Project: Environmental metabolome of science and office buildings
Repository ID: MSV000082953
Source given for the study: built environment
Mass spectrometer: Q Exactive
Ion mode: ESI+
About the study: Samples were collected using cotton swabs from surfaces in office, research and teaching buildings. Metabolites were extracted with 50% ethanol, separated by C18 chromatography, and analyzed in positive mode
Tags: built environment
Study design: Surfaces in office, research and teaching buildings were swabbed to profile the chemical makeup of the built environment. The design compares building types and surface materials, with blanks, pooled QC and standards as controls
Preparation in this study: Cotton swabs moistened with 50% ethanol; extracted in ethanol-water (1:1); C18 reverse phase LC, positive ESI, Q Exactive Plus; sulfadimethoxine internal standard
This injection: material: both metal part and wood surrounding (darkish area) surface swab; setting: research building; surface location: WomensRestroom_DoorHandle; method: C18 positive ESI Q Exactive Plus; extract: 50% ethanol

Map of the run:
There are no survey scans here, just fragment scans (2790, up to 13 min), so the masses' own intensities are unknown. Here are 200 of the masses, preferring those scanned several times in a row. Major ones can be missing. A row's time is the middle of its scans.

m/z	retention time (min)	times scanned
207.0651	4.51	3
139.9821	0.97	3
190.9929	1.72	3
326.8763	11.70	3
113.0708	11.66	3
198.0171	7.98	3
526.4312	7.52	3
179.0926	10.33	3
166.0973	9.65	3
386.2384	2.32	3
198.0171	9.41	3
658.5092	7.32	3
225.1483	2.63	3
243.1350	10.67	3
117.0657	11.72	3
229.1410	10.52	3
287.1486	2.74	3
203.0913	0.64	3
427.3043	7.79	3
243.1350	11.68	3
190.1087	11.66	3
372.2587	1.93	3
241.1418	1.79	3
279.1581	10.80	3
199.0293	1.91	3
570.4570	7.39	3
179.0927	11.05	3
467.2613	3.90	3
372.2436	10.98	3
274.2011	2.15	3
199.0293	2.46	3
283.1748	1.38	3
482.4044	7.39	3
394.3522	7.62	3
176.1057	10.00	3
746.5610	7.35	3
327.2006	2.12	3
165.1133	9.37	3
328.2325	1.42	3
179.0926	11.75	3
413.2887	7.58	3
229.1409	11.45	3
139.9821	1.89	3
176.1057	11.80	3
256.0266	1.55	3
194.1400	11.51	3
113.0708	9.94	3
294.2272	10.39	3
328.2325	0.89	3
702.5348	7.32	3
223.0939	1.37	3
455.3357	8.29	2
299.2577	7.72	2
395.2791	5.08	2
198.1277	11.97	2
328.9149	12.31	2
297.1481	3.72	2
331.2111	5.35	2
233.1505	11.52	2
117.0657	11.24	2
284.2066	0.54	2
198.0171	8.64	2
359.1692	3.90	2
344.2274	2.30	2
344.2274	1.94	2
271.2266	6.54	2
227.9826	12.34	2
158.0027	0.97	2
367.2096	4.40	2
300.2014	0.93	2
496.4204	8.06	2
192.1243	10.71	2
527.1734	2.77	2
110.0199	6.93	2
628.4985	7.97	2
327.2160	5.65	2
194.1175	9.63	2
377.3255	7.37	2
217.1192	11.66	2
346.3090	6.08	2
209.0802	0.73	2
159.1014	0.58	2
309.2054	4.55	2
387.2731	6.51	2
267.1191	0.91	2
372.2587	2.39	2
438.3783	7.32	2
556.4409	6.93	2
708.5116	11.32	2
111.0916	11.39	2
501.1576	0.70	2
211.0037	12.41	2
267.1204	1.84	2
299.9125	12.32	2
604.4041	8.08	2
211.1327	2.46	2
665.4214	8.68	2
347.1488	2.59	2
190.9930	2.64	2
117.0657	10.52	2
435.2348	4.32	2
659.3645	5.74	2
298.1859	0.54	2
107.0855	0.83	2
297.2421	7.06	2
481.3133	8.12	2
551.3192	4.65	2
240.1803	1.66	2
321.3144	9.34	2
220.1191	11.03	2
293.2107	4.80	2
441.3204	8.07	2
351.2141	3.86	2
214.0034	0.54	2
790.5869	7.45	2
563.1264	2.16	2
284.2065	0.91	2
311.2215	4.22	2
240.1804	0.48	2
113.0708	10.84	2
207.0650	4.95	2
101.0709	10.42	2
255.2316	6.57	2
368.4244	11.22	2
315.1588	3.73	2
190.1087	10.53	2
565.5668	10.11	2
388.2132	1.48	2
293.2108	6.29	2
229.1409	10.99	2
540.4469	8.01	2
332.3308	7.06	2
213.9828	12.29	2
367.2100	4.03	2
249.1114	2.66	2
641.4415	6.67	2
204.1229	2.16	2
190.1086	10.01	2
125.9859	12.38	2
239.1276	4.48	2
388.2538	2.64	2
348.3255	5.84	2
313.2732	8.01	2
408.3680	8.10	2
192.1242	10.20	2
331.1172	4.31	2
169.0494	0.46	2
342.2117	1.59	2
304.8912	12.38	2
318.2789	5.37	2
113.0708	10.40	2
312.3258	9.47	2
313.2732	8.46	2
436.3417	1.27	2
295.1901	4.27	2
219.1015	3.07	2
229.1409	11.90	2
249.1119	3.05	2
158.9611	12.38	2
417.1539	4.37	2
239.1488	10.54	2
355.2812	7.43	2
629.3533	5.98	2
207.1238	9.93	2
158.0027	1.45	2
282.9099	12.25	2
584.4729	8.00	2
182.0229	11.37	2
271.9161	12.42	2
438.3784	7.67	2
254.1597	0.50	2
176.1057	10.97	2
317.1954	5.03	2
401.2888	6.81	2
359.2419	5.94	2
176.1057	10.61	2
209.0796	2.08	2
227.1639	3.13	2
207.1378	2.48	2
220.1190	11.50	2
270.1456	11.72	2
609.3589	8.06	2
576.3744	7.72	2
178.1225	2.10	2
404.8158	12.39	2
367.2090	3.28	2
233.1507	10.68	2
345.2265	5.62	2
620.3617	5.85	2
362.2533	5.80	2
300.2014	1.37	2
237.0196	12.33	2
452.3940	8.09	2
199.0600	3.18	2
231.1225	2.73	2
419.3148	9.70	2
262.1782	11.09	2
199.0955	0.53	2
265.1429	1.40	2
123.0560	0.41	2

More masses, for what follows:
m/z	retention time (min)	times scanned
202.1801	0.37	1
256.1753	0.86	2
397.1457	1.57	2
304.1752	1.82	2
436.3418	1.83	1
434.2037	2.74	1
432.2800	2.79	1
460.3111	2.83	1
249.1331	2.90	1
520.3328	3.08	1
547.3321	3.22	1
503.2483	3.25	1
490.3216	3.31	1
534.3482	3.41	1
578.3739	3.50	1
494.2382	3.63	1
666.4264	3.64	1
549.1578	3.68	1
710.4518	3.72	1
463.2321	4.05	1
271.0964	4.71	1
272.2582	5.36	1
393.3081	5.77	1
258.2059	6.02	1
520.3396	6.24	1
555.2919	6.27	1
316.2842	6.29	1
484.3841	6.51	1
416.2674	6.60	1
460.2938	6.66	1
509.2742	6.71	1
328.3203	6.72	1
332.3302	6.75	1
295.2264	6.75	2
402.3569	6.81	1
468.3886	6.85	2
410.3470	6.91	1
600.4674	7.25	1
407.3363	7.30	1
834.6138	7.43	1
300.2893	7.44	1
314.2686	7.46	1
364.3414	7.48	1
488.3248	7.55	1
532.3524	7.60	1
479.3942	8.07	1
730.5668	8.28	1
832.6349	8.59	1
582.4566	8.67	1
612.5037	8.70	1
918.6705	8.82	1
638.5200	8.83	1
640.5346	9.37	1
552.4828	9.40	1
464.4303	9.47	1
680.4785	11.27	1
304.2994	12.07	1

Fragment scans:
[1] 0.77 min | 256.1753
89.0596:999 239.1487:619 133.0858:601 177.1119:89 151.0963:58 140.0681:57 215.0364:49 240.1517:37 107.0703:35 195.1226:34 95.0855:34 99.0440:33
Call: Likely pentaethylene glycol, OCCOCCOCCOCCOCCO (C10H22O6, [M+NH4]+).
Candidates for C10H22O6 [M+NH4]+, with the chance of each: pentaethylene glycol, OCCOCCOCCOCCOCCO 0.90 | other 0.10
Peak formulas, by exact mass: 89.0596: C4H9O2+ from *CCOCCO | 133.0858: C6H13O3+ from *CCOCCOCCO | 151.0963: C6H15O4+ from *OCCOCCOCCO | 177.1119: C8H17O4+ from *CCOCCOCCOCCO | 239.1487: C10H23O6+ loss of NH3

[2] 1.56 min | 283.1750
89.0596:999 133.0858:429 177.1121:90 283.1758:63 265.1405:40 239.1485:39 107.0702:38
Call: Putatively Hexaethylene glycol (C12H26O7, [M+H]+): C(COCCOCCO)OCCOCCOCCO. Class: Organic oxygen compounds > Organooxygen compounds.
Peak formulas, by exact mass: 89.0596: C4H9O2+ from *CCOCCO | 133.0858: C6H13O3+ from *CCOCCOCCO | 177.1121: C8H17O4+ from *CCOCCOCCOCCO | 239.1485: C10H23O6+ loss of C2H4O | 283.1758: precursor

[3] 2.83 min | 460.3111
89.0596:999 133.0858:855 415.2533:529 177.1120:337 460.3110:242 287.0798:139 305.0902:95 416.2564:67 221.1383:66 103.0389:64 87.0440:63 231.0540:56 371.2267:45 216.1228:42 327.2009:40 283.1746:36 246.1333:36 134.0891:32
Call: [M+NH4]+ of C20H42O10; best candidate, uncertain: PEG-10EO, CCOCCOCCOCCOCCOCCOCCOCCOCCOCCO. Class: Organooxygen compounds.
Candidates for C20H42O10 [M+NH4]+, with the chance of each: PEG-10EO, CCOCCOCCOCCOCCOCCOCCOCCOCCOCCO 0.54 | other 0.46
Peak formulas, by exact mass: 87.0440: C4H7O2+ | 89.0596: C4H9O2+ | 103.0389: C4H7O3+ | 133.0858: C6H13O3+ | 177.1120: C8H17O4+ | 216.1228: C10H18NO4+ | 221.1383: C10H21O5+ | 327.2009: C14H31O8+ loss of C6H15NO2 | 371.2267: C16H35O9+ loss of C4H11NO | 415.2533: C18H39O10+ loss of C2H7N | 460.3110: precursor

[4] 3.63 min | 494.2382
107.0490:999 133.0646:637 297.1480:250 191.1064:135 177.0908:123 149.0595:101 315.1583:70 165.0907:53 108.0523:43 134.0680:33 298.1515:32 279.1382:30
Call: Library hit: 1,7-bis(4-hydroxyphenyl)-5-[(2R,3R,4S,5S,6R)-3,4,5-trihydroxy-6-(hydroxymethyl)oxan-2-yl]oxyheptan-3-one; C25H32O9; [M+NH4]+; C(=O)(CCc1ccc(O)cc1)CC(CCc1ccc(O)cc1)OC1OC(CO)C(O)C(O)C1O. No standard was run, so an isomer is possible. Belongs to Phenylpropanoids and polyketides / Diarylheptanoids.
Peak formulas, by exact mass: 107.0490: C7H7O+ | 133.0646: C9H9O+ | 149.0595: C9H9O2+ | 165.0907: C10H13O2+ | 177.0908: C11H13O2+ | 191.1064: C12H15O2+ | 297.1480: C19H21O3+ loss of C6H15NO6 | 315.1583: C19H23O4+ loss of C6H13NO5

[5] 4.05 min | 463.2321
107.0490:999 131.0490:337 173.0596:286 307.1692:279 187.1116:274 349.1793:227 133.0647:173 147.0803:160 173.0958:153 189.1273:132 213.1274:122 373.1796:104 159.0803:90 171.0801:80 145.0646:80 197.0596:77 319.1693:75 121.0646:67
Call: Level 3: C25H34O8 | [M+H]+ | 2-[1,7-bis(4-hydroxyphenyl)heptan-3-yloxy]-6-(hydroxymethyl)oxane-3,4,5-triol or isomer | OCC1OC(OC(CCCCc2ccc(O)cc2)CCc2ccc(O)cc2)C(O)C(O)C1O. Belongs to Phenylpropanoids and polyketides > Diarylheptanoids.
Peak formulas, by exact mass: 107.0490: C7H7O+ | 121.0646: C8H9O+ | 131.0490: C9H7O+ | 133.0647: C9H9O+ | 145.0646: C10H9O+ | 147.0803: C10H11O+ | 159.0803: C11H11O+ | 171.0801: C12H11O+ | 173.0596: C11H9O2+ | 173.0958: C12H13O+ | 187.1116: C13H15O+ | 189.1273: C13H17O+ | 197.0596: C13H9O2+ | 213.1274: C15H17O+ | 319.1693: C22H23O2+ | 349.1793: C23H25O3+ | 373.1796: C25H25O3+

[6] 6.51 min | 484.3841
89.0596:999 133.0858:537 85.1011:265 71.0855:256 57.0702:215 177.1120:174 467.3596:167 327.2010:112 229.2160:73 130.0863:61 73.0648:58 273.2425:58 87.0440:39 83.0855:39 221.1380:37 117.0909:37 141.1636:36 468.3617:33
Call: [M+NH4]+ of C24H50O8; a weak lead is CCCCCCCCCCOCCOCCOCCOCCOCCOCCOCCO or something close to it. Class: Organooxygen compounds.
Peak formulas, by exact mass: 57.0702: C4H9+ | 71.0855: C5H11+ | 73.0648: C4H9O+ | 85.1011: C6H13+ | 89.0596: C4H9O2+ | 133.0858: C6H13O3+ | 177.1120: C8H17O4+ | 229.2160: C14H29O2+ | 327.2010: C14H31O8+ loss of C10H23N

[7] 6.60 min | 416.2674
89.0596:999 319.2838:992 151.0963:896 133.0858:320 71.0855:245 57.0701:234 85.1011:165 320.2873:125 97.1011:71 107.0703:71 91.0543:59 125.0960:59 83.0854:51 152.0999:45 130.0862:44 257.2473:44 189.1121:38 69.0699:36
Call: [M+NH4]+ of C18H38O7S; a weak lead is 2-[2-(2-dodecoxyethoxy)ethoxy]ethyl hydrogen sulfate, CCCCCCCCCCCCOCCOCCOCCOS(=O)(=O)O or something close to it. Class: Organic sulfuric acids and derivatives.
Peak formulas, by exact mass: 57.0701: C4H9+ | 71.0855: C5H11+ | 83.0854: C6H11+ | 85.1011: C6H13+ | 89.0596: C4H9O2+ | 91.0543: C7H7+ | 97.1011: C7H13+ | 107.0703: C4H11O3+ | 125.0960: C8H13O+ | 133.0858: C6H13O3+ | 151.0963: C6H15O4+ | 257.2473: C16H33O2+ | 319.2838: C18H39O4+ loss of H3NO3S

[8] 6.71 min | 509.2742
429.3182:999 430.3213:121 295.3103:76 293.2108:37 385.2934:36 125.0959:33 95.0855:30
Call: [M+Na]+ of C22H46O9S; a weak lead is C12-alkyl-5-ethoxy-sulfate, CCCCCCCCCCCCOCCOCCOCCOCCOCCOS(=O)(=O)O or something close to it. Class: Organic sulfuric acids and derivatives.
Peak formulas, by exact mass: 429.3182: C22H46NaO6+ loss of SO3

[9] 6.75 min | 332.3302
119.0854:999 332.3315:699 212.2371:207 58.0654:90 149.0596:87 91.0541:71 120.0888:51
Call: [M]+ of C23H42N; probably dodecyl-[(4-ethylphenyl)methyl]-dimethylazanium, CCCCCCCCCCCC[N+](C)(C)Cc1ccc(CC)cc1 or a near isomer. Class: Benzene and substituted derivatives.
Peak formulas, by exact mass: 58.0654: C3H8N+ | 91.0541: C7H7+ | 119.0854: C9H11+ | 212.2371: C14H30N+ loss of C9H12 | 332.3315: precursor

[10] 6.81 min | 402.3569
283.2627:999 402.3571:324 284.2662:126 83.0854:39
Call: [M]+ of C23H48NO4; a weak lead is 2-hexadecanoyloxyethyl-bis(2-hydroxyethyl)-methylazanium, CCCCCCCCCCCCCCCC(=O)OCC[N+](C)(CCO)CCO or something close to it.
Peak formulas, by exact mass: 283.2627: C18H35O2+ loss of C5H13NO2 | 402.3571: precursor

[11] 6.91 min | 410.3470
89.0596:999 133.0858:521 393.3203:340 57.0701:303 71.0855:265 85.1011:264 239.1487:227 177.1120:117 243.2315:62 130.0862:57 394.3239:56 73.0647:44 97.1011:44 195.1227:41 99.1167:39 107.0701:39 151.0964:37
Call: [M+NH4]+ of C21H44O6; a weak lead is 2-[2-[2-[2-(2-undecoxyethoxy)ethoxy]ethoxy]ethoxy]ethanol, CCCCCCCCCCCOCCOCCOCCOCCOCCO or something close to it. Class: Organooxygen compounds.
Peak formulas, by exact mass: 57.0701: C4H9+ | 71.0855: C5H11+ | 73.0647: C4H9O+ | 85.1011: C6H13+ | 97.1011: C7H13+ | 195.1227: C8H19O5+ | 239.1487: C10H23O6+ loss of C11H25N | 393.3203: C21H45O6+ loss of NH3

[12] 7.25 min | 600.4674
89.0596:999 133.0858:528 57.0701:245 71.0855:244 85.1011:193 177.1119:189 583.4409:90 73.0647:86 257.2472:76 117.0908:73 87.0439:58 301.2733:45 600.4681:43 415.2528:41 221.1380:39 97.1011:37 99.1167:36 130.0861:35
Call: C30H62O10, seen as [M+NH4]+. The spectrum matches Polidocanol, CCCCCCCCCCCCOCCOCCOCCOCCOCCOCCOCCOCCOCCO (MSI level 2). Chain isomers are possible.
Peak formulas, by exact mass: 57.0701: C4H9+ | 71.0855: C5H11+ | 73.0647: C4H9O+ | 85.1011: C6H13+ | 87.0439: C4H7O2+ | 89.0596: C4H9O2+ | 97.1011: C7H13+ | 99.1167: C7H15+ | 117.0908: C6H13O2+ | 133.0858: C6H13O3+ | 177.1119: C8H17O4+ | 221.1380: C10H21O5+ | 257.2472: C16H33O2+ | 301.2733: C18H37O3+ | 415.2528: C18H39O10+ loss of C12H27N | 583.4409: C30H63O10+ loss of NH3 | 600.4681: precursor

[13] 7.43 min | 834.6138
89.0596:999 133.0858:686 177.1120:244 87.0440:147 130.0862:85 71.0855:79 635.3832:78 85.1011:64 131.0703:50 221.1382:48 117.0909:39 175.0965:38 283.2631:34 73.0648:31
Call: [M+NH4]+ of C41H84O15; a weak lead is CCCCCCCCCCCCCOCCOCCOCCOCCOCCOCCOCCOCCOCCOCCOCCOCCOCCOCCO or something close to it. Class: Organooxygen compounds.
Candidates for C41H84O15 [M+NH4]+, with the chance of each: CCCCCCCCCCCCCOCCOCCOCCOCCOCCOCCOCCOCCOCCOCCOCCOCCOCCOCCO 0.37 | CC(C)CCCCCCCCCCOCCOCCOCCOCCOCCOCCOCCOCCOCCOCCOCCOCCOCCOCCO 0.05 | other 0.58
Peak formulas, by exact mass: 71.0855: C5H11+ | 85.1011: C6H13+ | 87.0440: C4H7O2+ | 89.0596: C4H9O2+ | 131.0703: C6H11O3+ | 133.0858: C6H13O3+ | 177.1120: C8H17O4+ | 221.1382: C10H21O5+ | 635.3832: C28H59O15+ loss of C13H29N

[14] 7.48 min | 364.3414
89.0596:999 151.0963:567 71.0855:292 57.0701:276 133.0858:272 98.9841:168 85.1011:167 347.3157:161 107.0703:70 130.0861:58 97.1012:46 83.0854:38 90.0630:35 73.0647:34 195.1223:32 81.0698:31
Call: [M+NH4]+ of C20H42O4; a weak lead is 2-[2-(2-tetradecoxyethoxy)ethoxy]ethanol, CCCCCCCCCCCCCCOCCOCCOCCO or something close to it. Class: Organooxygen compounds.
Peak formulas, by exact mass: 57.0701: C4H9+ | 71.0855: C5H11+ | 85.1011: C6H13+ | 97.1012: C7H13+ | 107.0703: C4H11O3+ | 151.0963: C6H15O4+ | 347.3157: C20H43O4+ loss of NH3

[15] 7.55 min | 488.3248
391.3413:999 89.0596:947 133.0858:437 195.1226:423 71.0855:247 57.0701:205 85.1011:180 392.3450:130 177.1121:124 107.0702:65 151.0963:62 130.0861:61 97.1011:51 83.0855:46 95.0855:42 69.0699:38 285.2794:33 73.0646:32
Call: [M+NH4]+ of C22H46O8S; probably CCCCCCCCCCCCCCOCCOCCOCCOCCOS(=O)(=O)O or a near isomer. Class: Organic sulfuric acids and derivatives.
Peak formulas, by exact mass: 57.0701: C4H9+ | 71.0855: C5H11+ | 83.0855: C6H11+ | 85.1011: C6H13+ | 89.0596: C4H9O2+ | 95.0855: C7H11+ | 97.1011: C7H13+ | 107.0702: C4H11O3+ | 133.0858: C6H13O3+ | 151.0963: C6H15O4+ | 177.1121: C8H17O4+ | 195.1226: C8H19O5+ | 391.3413: C22H47O5+ loss of H3NO3S

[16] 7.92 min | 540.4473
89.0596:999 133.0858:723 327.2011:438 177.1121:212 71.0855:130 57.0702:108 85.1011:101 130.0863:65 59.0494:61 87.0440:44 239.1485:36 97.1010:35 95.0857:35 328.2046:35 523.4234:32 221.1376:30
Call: [M+NH4]+ of C28H58O8; a weak lead is CCCCCCCCCCCCCCOCCOCCOCCOCCOCCOCCOCCO or something close to it. Class: Organooxygen compounds.
Peak formulas, by exact mass: 57.0702: C4H9+ | 59.0494: C3H7O+ | 71.0855: C5H11+ | 85.1011: C6H13+ | 87.0440: C4H7O2+ | 327.2011: C14H31O8+

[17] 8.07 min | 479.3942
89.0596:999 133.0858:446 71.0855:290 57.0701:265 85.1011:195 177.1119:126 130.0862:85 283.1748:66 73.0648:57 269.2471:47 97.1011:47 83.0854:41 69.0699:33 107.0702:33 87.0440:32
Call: [M+H]+ of C26H54O7; a weak lead is 3,6,9,12,15,18-Hexaoxadotriacontan-1-ol, CCCCCCCCCCCCCCOCCOCCOCCOCCOCCOCCO or something close to it. Class: Organooxygen compounds.
Peak formulas, by exact mass: 57.0701: C4H9+ | 71.0855: C5H11+ | 73.0648: C4H9O+ | 83.0854: C6H11+ | 85.1011: C6H13+ | 97.1011: C7H13+ | 283.1748: C12H27O7+ loss of C14H28

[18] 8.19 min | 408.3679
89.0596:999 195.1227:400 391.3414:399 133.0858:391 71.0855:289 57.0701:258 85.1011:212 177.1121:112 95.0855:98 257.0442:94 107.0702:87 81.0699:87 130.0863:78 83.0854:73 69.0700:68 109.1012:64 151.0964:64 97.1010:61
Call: [M+NH4]+ of C22H46O5; a weak lead is 2-[2-[2-(2-tetradecoxyethoxy)ethoxy]ethoxy]ethanol, CCCCCCCCCCCCCCOCCOCCOCCOCCO or something close to it.
Peak formulas, by exact mass: 57.0701: C4H9+ | 69.0700: C5H9+ | 71.0855: C5H11+ | 81.0699: C6H9+ | 83.0854: C6H11+ | 85.1011: C6H13+ | 95.0855: C7H11+ | 97.1010: C7H13+ | 107.0702: C4H11O3+ | 109.1012: C8H13+ | 151.0964: C6H15O4+ | 195.1227: C8H19O5+ | 391.3414: C22H47O5+ loss of NH3

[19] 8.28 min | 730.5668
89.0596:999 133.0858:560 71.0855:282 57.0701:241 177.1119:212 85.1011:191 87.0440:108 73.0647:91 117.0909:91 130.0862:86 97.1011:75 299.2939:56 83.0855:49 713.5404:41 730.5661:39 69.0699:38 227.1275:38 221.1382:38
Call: [M+NH4]+ of C37H76O12; a weak lead is CCCCCCCCCCCCCCCOCCOCCOCCOCCOCCOCCOCCOCCOCCOCCOCCO or something close to it.
Candidates for C37H76O12 [M+NH4]+, with the chance of each: CCCCCCCCCCCCCCCOCCOCCOCCOCCOCCOCCOCCOCCOCCOCCOCCO 0.37 | other 0.63
Peak formulas, by exact mass: 57.0701: C4H9+ | 71.0855: C5H11+ | 73.0647: C4H9O+ | 83.0855: C6H11+ | 85.1011: C6H13+ | 87.0440: C4H7O2+ | 89.0596: C4H9O2+ | 97.1011: C7H13+ | 117.0909: C6H13O2+ | 133.0858: C6H13O3+ | 177.1119: C8H17O4+ | 299.2939: C19H39O2+ | 713.5404: C37H77O12+ loss of NH3 | 730.5661: precursor

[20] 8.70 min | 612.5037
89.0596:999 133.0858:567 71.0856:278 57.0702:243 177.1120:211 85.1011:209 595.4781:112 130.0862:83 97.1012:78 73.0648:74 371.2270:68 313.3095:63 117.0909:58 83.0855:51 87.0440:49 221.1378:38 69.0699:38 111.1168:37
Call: [M+NH4]+ of C32H66O9; a weak lead is CCCCCCCCCCCCCCCCOCCOCCOCCOCCOCCOCCOCCOCCO or something close to it. Class: Organooxygen compounds.
Peak formulas, by exact mass: 57.0702: C4H9+ | 71.0856: C5H11+ | 73.0648: C4H9O+ | 83.0855: C6H11+ | 85.1011: C6H13+ | 87.0440: C4H7O2+ | 97.1012: C7H13+ | 117.0909: C6H13O2+ | 313.3095: C20H41O2+ | 371.2270: C16H35O9+ | 595.4781: C32H67O9+ loss of NH3

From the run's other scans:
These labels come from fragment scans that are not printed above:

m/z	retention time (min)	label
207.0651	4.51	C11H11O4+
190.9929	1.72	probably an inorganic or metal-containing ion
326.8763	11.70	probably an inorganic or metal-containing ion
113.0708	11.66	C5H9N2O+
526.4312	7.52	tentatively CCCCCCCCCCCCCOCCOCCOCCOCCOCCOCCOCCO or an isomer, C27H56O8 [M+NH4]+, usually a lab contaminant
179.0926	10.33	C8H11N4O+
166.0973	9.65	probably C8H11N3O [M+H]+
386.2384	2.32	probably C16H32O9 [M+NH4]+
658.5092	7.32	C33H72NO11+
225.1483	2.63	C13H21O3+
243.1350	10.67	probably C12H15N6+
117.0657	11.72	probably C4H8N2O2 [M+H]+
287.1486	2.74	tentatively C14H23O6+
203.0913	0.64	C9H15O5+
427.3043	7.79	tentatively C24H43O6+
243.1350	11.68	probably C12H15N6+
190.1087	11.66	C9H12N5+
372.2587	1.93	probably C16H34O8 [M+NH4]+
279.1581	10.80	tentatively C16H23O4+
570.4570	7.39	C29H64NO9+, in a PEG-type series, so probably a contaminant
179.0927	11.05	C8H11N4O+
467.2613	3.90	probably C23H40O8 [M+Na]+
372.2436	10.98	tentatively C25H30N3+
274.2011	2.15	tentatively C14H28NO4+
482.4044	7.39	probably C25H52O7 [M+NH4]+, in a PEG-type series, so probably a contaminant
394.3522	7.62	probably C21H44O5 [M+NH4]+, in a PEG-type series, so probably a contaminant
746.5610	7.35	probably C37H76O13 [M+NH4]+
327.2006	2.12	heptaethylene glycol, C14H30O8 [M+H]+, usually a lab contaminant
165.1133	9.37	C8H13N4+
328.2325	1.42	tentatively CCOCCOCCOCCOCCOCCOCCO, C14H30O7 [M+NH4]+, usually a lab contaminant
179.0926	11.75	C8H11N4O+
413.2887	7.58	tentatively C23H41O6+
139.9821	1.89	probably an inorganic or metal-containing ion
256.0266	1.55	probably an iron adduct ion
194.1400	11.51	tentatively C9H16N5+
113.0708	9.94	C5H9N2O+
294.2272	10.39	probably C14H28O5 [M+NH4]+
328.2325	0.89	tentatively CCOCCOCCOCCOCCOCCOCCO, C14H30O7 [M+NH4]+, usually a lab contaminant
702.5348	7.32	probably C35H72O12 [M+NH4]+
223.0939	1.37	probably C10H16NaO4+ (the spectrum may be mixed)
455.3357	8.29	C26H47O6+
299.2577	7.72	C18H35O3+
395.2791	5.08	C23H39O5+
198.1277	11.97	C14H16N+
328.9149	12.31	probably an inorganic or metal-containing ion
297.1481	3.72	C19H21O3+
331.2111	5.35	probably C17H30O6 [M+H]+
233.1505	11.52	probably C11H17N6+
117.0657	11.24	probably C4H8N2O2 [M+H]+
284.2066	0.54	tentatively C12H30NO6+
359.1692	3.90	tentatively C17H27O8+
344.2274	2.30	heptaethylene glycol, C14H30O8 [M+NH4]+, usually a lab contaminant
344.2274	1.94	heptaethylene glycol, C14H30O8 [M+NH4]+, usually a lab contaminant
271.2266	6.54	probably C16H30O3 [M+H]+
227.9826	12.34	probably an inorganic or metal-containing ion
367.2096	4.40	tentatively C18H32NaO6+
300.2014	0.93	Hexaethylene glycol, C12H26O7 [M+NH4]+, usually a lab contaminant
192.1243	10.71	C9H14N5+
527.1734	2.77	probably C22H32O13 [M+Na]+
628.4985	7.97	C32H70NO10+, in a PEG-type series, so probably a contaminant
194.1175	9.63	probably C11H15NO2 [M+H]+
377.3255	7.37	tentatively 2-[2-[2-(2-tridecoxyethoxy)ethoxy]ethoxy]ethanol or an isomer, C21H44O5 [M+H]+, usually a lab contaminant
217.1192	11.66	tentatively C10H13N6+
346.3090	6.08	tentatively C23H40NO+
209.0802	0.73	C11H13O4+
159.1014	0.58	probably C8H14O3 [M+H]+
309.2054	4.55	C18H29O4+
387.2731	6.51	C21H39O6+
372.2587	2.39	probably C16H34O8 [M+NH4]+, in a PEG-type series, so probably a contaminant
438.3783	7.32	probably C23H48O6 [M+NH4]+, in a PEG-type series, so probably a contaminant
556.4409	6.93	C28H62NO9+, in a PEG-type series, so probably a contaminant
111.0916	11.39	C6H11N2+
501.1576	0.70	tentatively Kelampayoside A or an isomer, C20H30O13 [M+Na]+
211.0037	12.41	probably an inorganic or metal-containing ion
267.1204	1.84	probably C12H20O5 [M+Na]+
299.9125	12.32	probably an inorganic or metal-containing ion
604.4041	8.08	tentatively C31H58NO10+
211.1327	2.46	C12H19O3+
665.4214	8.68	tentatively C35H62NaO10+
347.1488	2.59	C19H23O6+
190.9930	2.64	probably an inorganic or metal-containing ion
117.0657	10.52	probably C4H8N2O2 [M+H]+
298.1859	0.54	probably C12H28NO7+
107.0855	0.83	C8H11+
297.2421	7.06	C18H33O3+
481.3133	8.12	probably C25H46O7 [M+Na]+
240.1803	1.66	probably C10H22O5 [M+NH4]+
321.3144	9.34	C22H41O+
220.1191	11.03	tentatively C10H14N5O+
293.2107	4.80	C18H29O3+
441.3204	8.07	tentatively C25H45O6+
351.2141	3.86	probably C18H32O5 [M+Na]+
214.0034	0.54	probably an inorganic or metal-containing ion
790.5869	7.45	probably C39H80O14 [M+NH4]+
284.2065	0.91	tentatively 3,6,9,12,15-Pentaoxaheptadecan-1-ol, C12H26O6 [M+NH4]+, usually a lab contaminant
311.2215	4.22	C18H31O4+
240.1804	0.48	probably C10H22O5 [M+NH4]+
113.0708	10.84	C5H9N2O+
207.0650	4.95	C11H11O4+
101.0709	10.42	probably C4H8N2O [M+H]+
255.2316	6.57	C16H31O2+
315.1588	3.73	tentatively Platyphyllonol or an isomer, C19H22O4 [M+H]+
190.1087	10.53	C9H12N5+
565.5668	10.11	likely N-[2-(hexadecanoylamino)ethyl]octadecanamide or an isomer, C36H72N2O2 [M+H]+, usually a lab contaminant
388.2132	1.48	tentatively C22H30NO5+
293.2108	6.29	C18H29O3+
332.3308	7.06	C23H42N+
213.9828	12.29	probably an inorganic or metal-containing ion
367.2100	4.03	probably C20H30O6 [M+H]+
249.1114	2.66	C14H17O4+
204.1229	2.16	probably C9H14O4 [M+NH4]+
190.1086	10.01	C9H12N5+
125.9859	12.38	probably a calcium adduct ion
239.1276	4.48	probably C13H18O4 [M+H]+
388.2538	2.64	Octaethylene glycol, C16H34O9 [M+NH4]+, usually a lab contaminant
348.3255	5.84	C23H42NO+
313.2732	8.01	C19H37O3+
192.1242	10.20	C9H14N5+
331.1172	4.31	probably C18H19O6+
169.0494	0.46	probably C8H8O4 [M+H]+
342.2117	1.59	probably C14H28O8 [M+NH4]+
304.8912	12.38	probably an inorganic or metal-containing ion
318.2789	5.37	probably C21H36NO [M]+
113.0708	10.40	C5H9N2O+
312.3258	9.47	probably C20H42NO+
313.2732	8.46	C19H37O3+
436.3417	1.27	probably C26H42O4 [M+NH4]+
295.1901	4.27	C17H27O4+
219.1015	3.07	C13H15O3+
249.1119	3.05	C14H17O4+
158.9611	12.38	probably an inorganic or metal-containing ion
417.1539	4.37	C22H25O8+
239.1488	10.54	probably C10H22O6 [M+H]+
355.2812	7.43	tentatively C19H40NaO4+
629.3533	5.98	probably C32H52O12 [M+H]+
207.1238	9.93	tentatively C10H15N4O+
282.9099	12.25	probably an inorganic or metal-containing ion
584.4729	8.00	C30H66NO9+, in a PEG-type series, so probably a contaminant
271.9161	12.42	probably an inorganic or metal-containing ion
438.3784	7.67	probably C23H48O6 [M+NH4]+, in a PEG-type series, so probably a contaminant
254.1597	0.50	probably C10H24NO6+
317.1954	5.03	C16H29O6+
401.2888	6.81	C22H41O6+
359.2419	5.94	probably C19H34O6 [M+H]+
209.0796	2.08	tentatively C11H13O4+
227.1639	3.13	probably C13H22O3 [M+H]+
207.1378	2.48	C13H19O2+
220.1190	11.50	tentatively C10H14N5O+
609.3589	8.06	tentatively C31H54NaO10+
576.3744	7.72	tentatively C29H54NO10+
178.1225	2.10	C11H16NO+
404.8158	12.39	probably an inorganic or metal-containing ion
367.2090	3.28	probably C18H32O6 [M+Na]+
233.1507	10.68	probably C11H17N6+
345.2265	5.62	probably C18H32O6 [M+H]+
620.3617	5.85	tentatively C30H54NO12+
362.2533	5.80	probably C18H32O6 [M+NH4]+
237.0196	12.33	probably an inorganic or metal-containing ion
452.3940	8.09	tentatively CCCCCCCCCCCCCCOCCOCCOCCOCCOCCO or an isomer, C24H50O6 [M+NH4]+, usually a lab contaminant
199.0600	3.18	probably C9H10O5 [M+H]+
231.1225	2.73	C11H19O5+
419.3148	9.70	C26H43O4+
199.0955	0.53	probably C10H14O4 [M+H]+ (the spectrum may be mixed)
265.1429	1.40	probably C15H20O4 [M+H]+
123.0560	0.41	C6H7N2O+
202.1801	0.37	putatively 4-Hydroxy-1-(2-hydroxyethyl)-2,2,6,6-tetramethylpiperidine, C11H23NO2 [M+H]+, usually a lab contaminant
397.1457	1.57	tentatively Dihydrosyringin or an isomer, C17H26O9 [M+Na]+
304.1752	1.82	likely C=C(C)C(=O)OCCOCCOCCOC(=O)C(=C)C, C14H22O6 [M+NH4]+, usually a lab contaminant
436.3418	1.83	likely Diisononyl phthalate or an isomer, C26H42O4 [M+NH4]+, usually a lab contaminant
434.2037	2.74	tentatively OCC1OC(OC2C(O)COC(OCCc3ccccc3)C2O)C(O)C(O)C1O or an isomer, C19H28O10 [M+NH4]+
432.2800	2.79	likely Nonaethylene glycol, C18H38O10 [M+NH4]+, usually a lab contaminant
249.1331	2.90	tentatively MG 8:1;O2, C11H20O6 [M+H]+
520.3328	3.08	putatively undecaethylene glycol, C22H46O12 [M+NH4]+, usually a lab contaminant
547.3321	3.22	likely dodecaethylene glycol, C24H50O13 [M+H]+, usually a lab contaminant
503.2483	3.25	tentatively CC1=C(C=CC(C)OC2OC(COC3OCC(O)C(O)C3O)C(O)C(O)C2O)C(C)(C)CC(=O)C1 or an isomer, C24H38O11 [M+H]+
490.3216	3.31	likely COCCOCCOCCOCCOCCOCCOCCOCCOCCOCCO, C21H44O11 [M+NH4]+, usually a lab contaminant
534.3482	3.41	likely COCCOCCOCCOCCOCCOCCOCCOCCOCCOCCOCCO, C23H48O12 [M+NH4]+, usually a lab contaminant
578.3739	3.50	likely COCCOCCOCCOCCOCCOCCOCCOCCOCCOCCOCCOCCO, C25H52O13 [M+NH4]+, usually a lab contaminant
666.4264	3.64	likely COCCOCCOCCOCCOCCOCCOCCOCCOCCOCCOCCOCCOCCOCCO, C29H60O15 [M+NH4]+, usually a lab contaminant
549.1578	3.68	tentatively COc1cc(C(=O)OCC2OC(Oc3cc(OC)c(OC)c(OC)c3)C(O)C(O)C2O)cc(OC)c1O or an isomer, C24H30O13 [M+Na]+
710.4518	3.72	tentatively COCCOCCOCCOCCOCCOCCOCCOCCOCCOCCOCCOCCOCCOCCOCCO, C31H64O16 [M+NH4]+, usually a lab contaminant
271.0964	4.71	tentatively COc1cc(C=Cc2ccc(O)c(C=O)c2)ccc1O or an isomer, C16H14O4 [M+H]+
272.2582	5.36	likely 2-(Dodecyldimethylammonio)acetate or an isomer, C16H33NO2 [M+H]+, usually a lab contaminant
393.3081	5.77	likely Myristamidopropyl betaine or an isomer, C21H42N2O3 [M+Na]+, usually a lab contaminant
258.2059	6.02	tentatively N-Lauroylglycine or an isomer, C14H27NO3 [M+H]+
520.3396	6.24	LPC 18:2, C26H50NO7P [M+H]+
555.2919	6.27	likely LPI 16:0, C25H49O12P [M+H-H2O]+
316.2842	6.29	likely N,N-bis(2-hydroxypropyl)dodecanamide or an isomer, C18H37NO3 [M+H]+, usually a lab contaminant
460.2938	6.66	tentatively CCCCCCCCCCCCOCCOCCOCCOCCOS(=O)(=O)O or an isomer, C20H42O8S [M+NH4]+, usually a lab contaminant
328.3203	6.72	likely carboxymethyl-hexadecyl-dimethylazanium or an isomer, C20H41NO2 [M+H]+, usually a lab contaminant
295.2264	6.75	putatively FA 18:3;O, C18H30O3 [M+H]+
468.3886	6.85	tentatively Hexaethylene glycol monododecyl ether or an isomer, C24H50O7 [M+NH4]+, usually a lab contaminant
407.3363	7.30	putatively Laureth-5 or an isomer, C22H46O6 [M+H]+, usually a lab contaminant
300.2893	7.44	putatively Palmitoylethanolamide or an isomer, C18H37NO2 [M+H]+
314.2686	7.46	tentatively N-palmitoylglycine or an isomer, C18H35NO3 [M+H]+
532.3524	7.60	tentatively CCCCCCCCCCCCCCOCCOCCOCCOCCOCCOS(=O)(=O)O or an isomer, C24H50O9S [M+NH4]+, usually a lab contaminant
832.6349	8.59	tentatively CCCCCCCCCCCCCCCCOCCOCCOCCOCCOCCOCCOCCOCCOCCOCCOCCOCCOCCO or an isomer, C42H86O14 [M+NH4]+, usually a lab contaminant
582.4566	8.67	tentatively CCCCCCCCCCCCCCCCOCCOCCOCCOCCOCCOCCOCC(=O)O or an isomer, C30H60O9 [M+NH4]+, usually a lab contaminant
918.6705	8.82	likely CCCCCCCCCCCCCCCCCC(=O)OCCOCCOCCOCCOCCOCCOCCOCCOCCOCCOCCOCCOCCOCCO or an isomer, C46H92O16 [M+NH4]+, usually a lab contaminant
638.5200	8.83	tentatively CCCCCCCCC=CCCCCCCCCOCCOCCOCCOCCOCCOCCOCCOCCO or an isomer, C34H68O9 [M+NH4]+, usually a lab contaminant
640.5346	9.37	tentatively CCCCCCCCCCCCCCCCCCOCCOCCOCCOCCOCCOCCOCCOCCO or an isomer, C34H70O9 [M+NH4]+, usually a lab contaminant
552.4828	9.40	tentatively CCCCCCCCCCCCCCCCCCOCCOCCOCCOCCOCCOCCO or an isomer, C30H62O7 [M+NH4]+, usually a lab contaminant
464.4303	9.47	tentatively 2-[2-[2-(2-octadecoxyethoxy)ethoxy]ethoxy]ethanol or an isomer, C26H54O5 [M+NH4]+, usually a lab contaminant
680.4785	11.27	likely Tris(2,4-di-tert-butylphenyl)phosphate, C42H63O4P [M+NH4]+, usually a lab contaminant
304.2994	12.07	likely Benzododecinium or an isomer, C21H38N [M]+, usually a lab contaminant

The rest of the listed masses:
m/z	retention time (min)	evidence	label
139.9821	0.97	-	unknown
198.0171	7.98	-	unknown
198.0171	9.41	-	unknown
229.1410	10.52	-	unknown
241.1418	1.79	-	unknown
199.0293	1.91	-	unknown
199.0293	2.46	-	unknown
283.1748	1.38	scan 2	putatively Hexaethylene glycol, C12H26O7 [M+H]+, usually a lab contaminant
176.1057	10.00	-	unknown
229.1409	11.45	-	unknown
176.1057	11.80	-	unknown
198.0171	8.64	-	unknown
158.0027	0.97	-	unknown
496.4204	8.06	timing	probably [M+NH4]+ of the molecule that gives 479.3942 (tentatively 3,6,9,12,15,18-Hexaoxadotriacontan-1-ol or an isomer), usually a lab contaminant
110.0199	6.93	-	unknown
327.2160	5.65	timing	probably [M+H-H2O]+ of the molecule that gives 345.2265 (C18H32O6)
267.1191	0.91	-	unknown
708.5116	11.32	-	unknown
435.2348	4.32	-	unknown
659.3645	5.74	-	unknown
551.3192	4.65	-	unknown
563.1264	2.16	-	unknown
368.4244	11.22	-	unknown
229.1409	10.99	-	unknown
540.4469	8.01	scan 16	tentatively CCCCCCCCCCCCCCOCCOCCOCCOCCOCCOCCOCCO or an isomer, C28H58O8 [M+NH4]+, usually a lab contaminant
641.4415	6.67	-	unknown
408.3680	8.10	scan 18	tentatively 2-[2-[2-(2-tetradecoxyethoxy)ethoxy]ethoxy]ethanol or an isomer, C22H46O5 [M+NH4]+, usually a lab contaminant
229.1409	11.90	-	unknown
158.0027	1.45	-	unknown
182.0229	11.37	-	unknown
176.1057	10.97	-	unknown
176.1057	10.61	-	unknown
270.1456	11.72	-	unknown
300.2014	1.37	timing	probably [M+NH4]+ of the molecule that gives 283.1748 (putatively Hexaethylene glycol), usually a lab contaminant
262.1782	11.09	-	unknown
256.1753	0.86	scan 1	likely pentaethylene glycol, C10H22O6 [M+NH4]+, usually a lab contaminant
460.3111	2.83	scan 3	tentatively PEG-10EO, C20H42O10 [M+NH4]+, usually a lab contaminant
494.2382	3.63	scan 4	putatively 1,7-bis(4-hydroxyphenyl)-5-[(2R,3R,4S,5S,6R)-3,4,5-trihydroxy-6-(hydroxymethyl)oxan-2-yl]oxyheptan-3-one or an isomer, C25H32O9 [M+NH4]+
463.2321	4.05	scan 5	tentatively 2-[1,7-bis(4-hydroxyphenyl)heptan-3-yloxy]-6-(hydroxymethyl)oxane-3,4,5-triol or an isomer, C25H34O8 [M+H]+
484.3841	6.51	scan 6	tentatively CCCCCCCCCCOCCOCCOCCOCCOCCOCCOCCO or an isomer, C24H50O8 [M+NH4]+, usually a lab contaminant
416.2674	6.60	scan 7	tentatively 2-[2-(2-dodecoxyethoxy)ethoxy]ethyl hydrogen sulfate or an isomer, C18H38O7S [M+NH4]+, usually a lab contaminant
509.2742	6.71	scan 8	tentatively C12-alkyl-5-ethoxy-sulfate or an isomer, C22H46O9S [M+Na]+, usually a lab contaminant
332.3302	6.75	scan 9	likely dodecyl-[(4-ethylphenyl)methyl]-dimethylazanium or an isomer, C23H42N [M]+, usually a lab contaminant
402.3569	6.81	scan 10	tentatively 2-hexadecanoyloxyethyl-bis(2-hydroxyethyl)-methylazanium or an isomer, C23H48NO4 [M]+, usually a lab contaminant
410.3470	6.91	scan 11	tentatively 2-[2-[2-[2-(2-undecoxyethoxy)ethoxy]ethoxy]ethoxy]ethanol or an isomer, C21H44O6 [M+NH4]+, usually a lab contaminant
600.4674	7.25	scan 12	putatively Polidocanol or an isomer, C30H62O10 [M+NH4]+, usually a lab contaminant
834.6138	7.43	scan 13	tentatively CCCCCCCCCCCCCOCCOCCOCCOCCOCCOCCOCCOCCOCCOCCOCCOCCOCCOCCO or an isomer, C41H84O15 [M+NH4]+, usually a lab contaminant
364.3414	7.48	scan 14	tentatively 2-[2-(2-tetradecoxyethoxy)ethoxy]ethanol or an isomer, C20H42O4 [M+NH4]+, usually a lab contaminant
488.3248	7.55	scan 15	likely CCCCCCCCCCCCCCOCCOCCOCCOCCOS(=O)(=O)O or an isomer, C22H46O8S [M+NH4]+, usually a lab contaminant
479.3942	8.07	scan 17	tentatively 3,6,9,12,15,18-Hexaoxadotriacontan-1-ol or an isomer, C26H54O7 [M+H]+, usually a lab contaminant
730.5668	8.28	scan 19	tentatively CCCCCCCCCCCCCCCOCCOCCOCCOCCOCCOCCOCCOCCOCCOCCOCCO or an isomer, C37H76O12 [M+NH4]+, usually a lab contaminant
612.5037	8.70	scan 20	tentatively CCCCCCCCCCCCCCCCOCCOCCOCCOCCOCCOCCOCCOCCO or an isomer, C32H66O9 [M+NH4]+, usually a lab contaminant

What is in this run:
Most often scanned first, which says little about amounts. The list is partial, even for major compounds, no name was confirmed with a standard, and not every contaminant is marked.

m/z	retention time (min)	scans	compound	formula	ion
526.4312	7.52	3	tentatively CCCCCCCCCCCCCOCCOCCOCCOCCOCCOCCOCCO or an isomer, usually a lab contaminant	C27H56O8	[M+NH4]+
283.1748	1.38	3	putatively Hexaethylene glycol, usually a lab contaminant	C12H26O7	[M+H]+
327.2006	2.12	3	heptaethylene glycol, usually a lab contaminant	C14H30O8	[M+H]+
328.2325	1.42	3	tentatively CCOCCOCCOCCOCCOCCOCCO, usually a lab contaminant	C14H30O7	[M+NH4]+
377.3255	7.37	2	tentatively 2-[2-[2-(2-tridecoxyethoxy)ethoxy]ethoxy]ethanol or an isomer, usually a lab contaminant	C21H44O5	[M+H]+
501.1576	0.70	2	tentatively Kelampayoside A or an isomer	C20H30O13	[M+Na]+
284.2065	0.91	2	tentatively 3,6,9,12,15-Pentaoxaheptadecan-1-ol, usually a lab contaminant	C12H26O6	[M+NH4]+
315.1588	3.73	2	tentatively Platyphyllonol or an isomer	C19H22O4	[M+H]+
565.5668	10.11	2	likely N-[2-(hexadecanoylamino)ethyl]octadecanamide or an isomer, usually a lab contaminant	C36H72N2O2	[M+H]+
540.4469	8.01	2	tentatively CCCCCCCCCCCCCCOCCOCCOCCOCCOCCOCCOCCO or an isomer, usually a lab contaminant	C28H58O8	[M+NH4]+
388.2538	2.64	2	Octaethylene glycol, usually a lab contaminant	C16H34O9	[M+NH4]+
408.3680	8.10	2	tentatively 2-[2-[2-(2-tetradecoxyethoxy)ethoxy]ethoxy]ethanol or an isomer, usually a lab contaminant	C22H46O5	[M+NH4]+
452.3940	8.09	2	tentatively CCCCCCCCCCCCCCOCCOCCOCCOCCOCCO or an isomer, usually a lab contaminant	C24H50O6	[M+NH4]+
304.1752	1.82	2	likely C=C(C)C(=O)OCCOCCOCCOC(=O)C(=C)C, usually a lab contaminant	C14H22O6	[M+NH4]+
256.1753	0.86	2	likely pentaethylene glycol, usually a lab contaminant	C10H22O6	[M+NH4]+
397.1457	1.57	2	tentatively Dihydrosyringin or an isomer	C17H26O9	[M+Na]+
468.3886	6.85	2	tentatively Hexaethylene glycol monododecyl ether or an isomer, usually a lab contaminant	C24H50O7	[M+NH4]+
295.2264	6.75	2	putatively FA 18:3;O	C18H30O3	[M+H]+
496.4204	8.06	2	tentatively 3,6,9,12,15,18-Hexaoxadotriacontan-1-ol or an isomer, usually a lab contaminant	C26H54O7	probably [M+NH4]+
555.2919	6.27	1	likely LPI 16:0	C25H49O12P	[M+H-H2O]+
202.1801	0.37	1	putatively 4-Hydroxy-1-(2-hydroxyethyl)-2,2,6,6-tetramethylpiperidine, usually a lab contaminant	C11H23NO2	[M+H]+
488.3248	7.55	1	likely CCCCCCCCCCCCCCOCCOCCOCCOCCOS(=O)(=O)O or an isomer, usually a lab contaminant	C22H46O8S	[M+NH4]+
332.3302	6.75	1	likely dodecyl-[(4-ethylphenyl)methyl]-dimethylazanium or an isomer, usually a lab contaminant	C23H42N	[M]+
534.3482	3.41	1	likely COCCOCCOCCOCCOCCOCCOCCOCCOCCOCCOCCO, usually a lab contaminant	C23H48O12	[M+NH4]+
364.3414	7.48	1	tentatively 2-[2-(2-tetradecoxyethoxy)ethoxy]ethanol or an isomer, usually a lab contaminant	C20H42O4	[M+NH4]+
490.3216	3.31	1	likely COCCOCCOCCOCCOCCOCCOCCOCCOCCOCCO, usually a lab contaminant	C21H44O11	[M+NH4]+
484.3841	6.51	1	tentatively CCCCCCCCCCOCCOCCOCCOCCOCCOCCOCCO or an isomer, usually a lab contaminant	C24H50O8	[M+NH4]+
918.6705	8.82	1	likely CCCCCCCCCCCCCCCCCC(=O)OCCOCCOCCOCCOCCOCCOCCOCCOCCOCCOCCOCCOCCOCCO or an isomer, usually a lab contaminant	C46H92O16	[M+NH4]+
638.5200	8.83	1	tentatively CCCCCCCCC=CCCCCCCCCOCCOCCOCCOCCOCCOCCOCCOCCO or an isomer, usually a lab contaminant	C34H68O9	[M+NH4]+
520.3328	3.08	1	putatively undecaethylene glycol, usually a lab contaminant	C22H46O12	[M+NH4]+
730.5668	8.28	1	tentatively CCCCCCCCCCCCCCCOCCOCCOCCOCCOCCOCCOCCOCCOCCOCCOCCO or an isomer, usually a lab contaminant	C37H76O12	[M+NH4]+
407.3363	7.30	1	putatively Laureth-5 or an isomer, usually a lab contaminant	C22H46O6	[M+H]+
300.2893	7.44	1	putatively Palmitoylethanolamide or an isomer	C18H37NO2	[M+H]+
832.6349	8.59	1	tentatively CCCCCCCCCCCCCCCCOCCOCCOCCOCCOCCOCCOCCOCCOCCOCCOCCOCCOCCO or an isomer, usually a lab contaminant	C42H86O14	[M+NH4]+
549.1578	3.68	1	tentatively COc1cc(C(=O)OCC2OC(Oc3cc(OC)c(OC)c(OC)c3)C(O)C(O)C2O)cc(OC)c1O or an isomer	C24H30O13	[M+Na]+
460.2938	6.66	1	tentatively CCCCCCCCCCCCOCCOCCOCCOCCOS(=O)(=O)O or an isomer, usually a lab contaminant	C20H42O8S	[M+NH4]+
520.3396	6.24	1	LPC 18:2	C26H50NO7P	[M+H]+
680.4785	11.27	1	likely Tris(2,4-di-tert-butylphenyl)phosphate, usually a lab contaminant	C42H63O4P	[M+NH4]+
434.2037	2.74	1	tentatively OCC1OC(OC2C(O)COC(OCCc3ccccc3)C2O)C(O)C(O)C1O or an isomer	C19H28O10	[M+NH4]+
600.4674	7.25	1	putatively Polidocanol or an isomer, usually a lab contaminant	C30H62O10	[M+NH4]+
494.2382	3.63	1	putatively 1,7-bis(4-hydroxyphenyl)-5-[(2R,3R,4S,5S,6R)-3,4,5-trihydroxy-6-(hydroxymethyl)oxan-2-yl]oxyheptan-3-one or an isomer	C25H32O9	[M+NH4]+
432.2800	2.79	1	likely Nonaethylene glycol, usually a lab contaminant	C18H38O10	[M+NH4]+
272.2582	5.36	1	likely 2-(Dodecyldimethylammonio)acetate or an isomer, usually a lab contaminant	C16H33NO2	[M+H]+
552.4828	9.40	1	tentatively CCCCCCCCCCCCCCCCCCOCCOCCOCCOCCOCCOCCO or an isomer, usually a lab contaminant	C30H62O7	[M+NH4]+
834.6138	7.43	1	tentatively CCCCCCCCCCCCCOCCOCCOCCOCCOCCOCCOCCOCCOCCOCCOCCOCCOCCOCCO or an isomer, usually a lab contaminant	C41H84O15	[M+NH4]+
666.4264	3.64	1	likely COCCOCCOCCOCCOCCOCCOCCOCCOCCOCCOCCOCCOCCOCCO, usually a lab contaminant	C29H60O15	[M+NH4]+
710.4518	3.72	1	tentatively COCCOCCOCCOCCOCCOCCOCCOCCOCCOCCOCCOCCOCCOCCOCCO, usually a lab contaminant	C31H64O16	[M+NH4]+
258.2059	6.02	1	tentatively N-Lauroylglycine or an isomer	C14H27NO3	[M+H]+
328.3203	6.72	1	likely carboxymethyl-hexadecyl-dimethylazanium or an isomer, usually a lab contaminant	C20H41NO2	[M+H]+
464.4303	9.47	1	tentatively 2-[2-[2-(2-octadecoxyethoxy)ethoxy]ethoxy]ethanol or an isomer, usually a lab contaminant	C26H54O5	[M+NH4]+
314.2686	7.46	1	tentatively N-palmitoylglycine or an isomer	C18H35NO3	[M+H]+
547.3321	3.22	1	likely dodecaethylene glycol, usually a lab contaminant	C24H50O13	[M+H]+
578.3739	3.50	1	likely COCCOCCOCCOCCOCCOCCOCCOCCOCCOCCOCCOCCO, usually a lab contaminant	C25H52O13	[M+NH4]+
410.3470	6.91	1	tentatively 2-[2-[2-[2-(2-undecoxyethoxy)ethoxy]ethoxy]ethoxy]ethanol or an isomer, usually a lab contaminant	C21H44O6	[M+NH4]+
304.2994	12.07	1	likely Benzododecinium or an isomer, usually a lab contaminant	C21H38N	[M]+
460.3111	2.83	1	tentatively PEG-10EO, usually a lab contaminant	C20H42O10	[M+NH4]+
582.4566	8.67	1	tentatively CCCCCCCCCCCCCCCCOCCOCCOCCOCCOCCOCCOCC(=O)O or an isomer, usually a lab contaminant	C30H60O9	[M+NH4]+
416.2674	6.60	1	tentatively 2-[2-(2-dodecoxyethoxy)ethoxy]ethyl hydrogen sulfate or an isomer, usually a lab contaminant	C18H38O7S	[M+NH4]+
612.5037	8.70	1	tentatively CCCCCCCCCCCCCCCCOCCOCCOCCOCCOCCOCCOCCOCCO or an isomer, usually a lab contaminant	C32H66O9	[M+NH4]+
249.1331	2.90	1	tentatively MG 8:1;O2	C11H20O6	[M+H]+
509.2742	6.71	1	tentatively C12-alkyl-5-ethoxy-sulfate or an isomer, usually a lab contaminant	C22H46O9S	[M+Na]+
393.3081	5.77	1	likely Myristamidopropyl betaine or an isomer, usually a lab contaminant	C21H42N2O3	[M+Na]+
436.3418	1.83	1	likely Diisononyl phthalate or an isomer, usually a lab contaminant	C26H42O4	[M+NH4]+
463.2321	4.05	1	tentatively 2-[1,7-bis(4-hydroxyphenyl)heptan-3-yloxy]-6-(hydroxymethyl)oxane-3,4,5-triol or an isomer	C25H34O8	[M+H]+
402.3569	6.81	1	tentatively 2-hexadecanoyloxyethyl-bis(2-hydroxyethyl)-methylazanium or an isomer, usually a lab contaminant	C23H48NO4	[M]+
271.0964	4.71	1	tentatively COc1cc(C=Cc2ccc(O)c(C=O)c2)ccc1O or an isomer	C16H14O4	[M+H]+
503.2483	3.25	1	tentatively CC1=C(C=CC(C)OC2OC(COC3OCC(O)C(O)C3O)C(O)C(O)C2O)C(C)(C)CC(=O)C1 or an isomer	C24H38O11	[M+H]+
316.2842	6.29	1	likely N,N-bis(2-hydroxypropyl)dodecanamide or an isomer, usually a lab contaminant	C18H37NO3	[M+H]+
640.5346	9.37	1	tentatively CCCCCCCCCCCCCCCCCCOCCOCCOCCOCCOCCOCCOCCOCCO or an isomer, usually a lab contaminant	C34H70O9	[M+NH4]+
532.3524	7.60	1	tentatively CCCCCCCCCCCCCCOCCOCCOCCOCCOCCOS(=O)(=O)O or an isomer, usually a lab contaminant	C24H50O9S	[M+NH4]+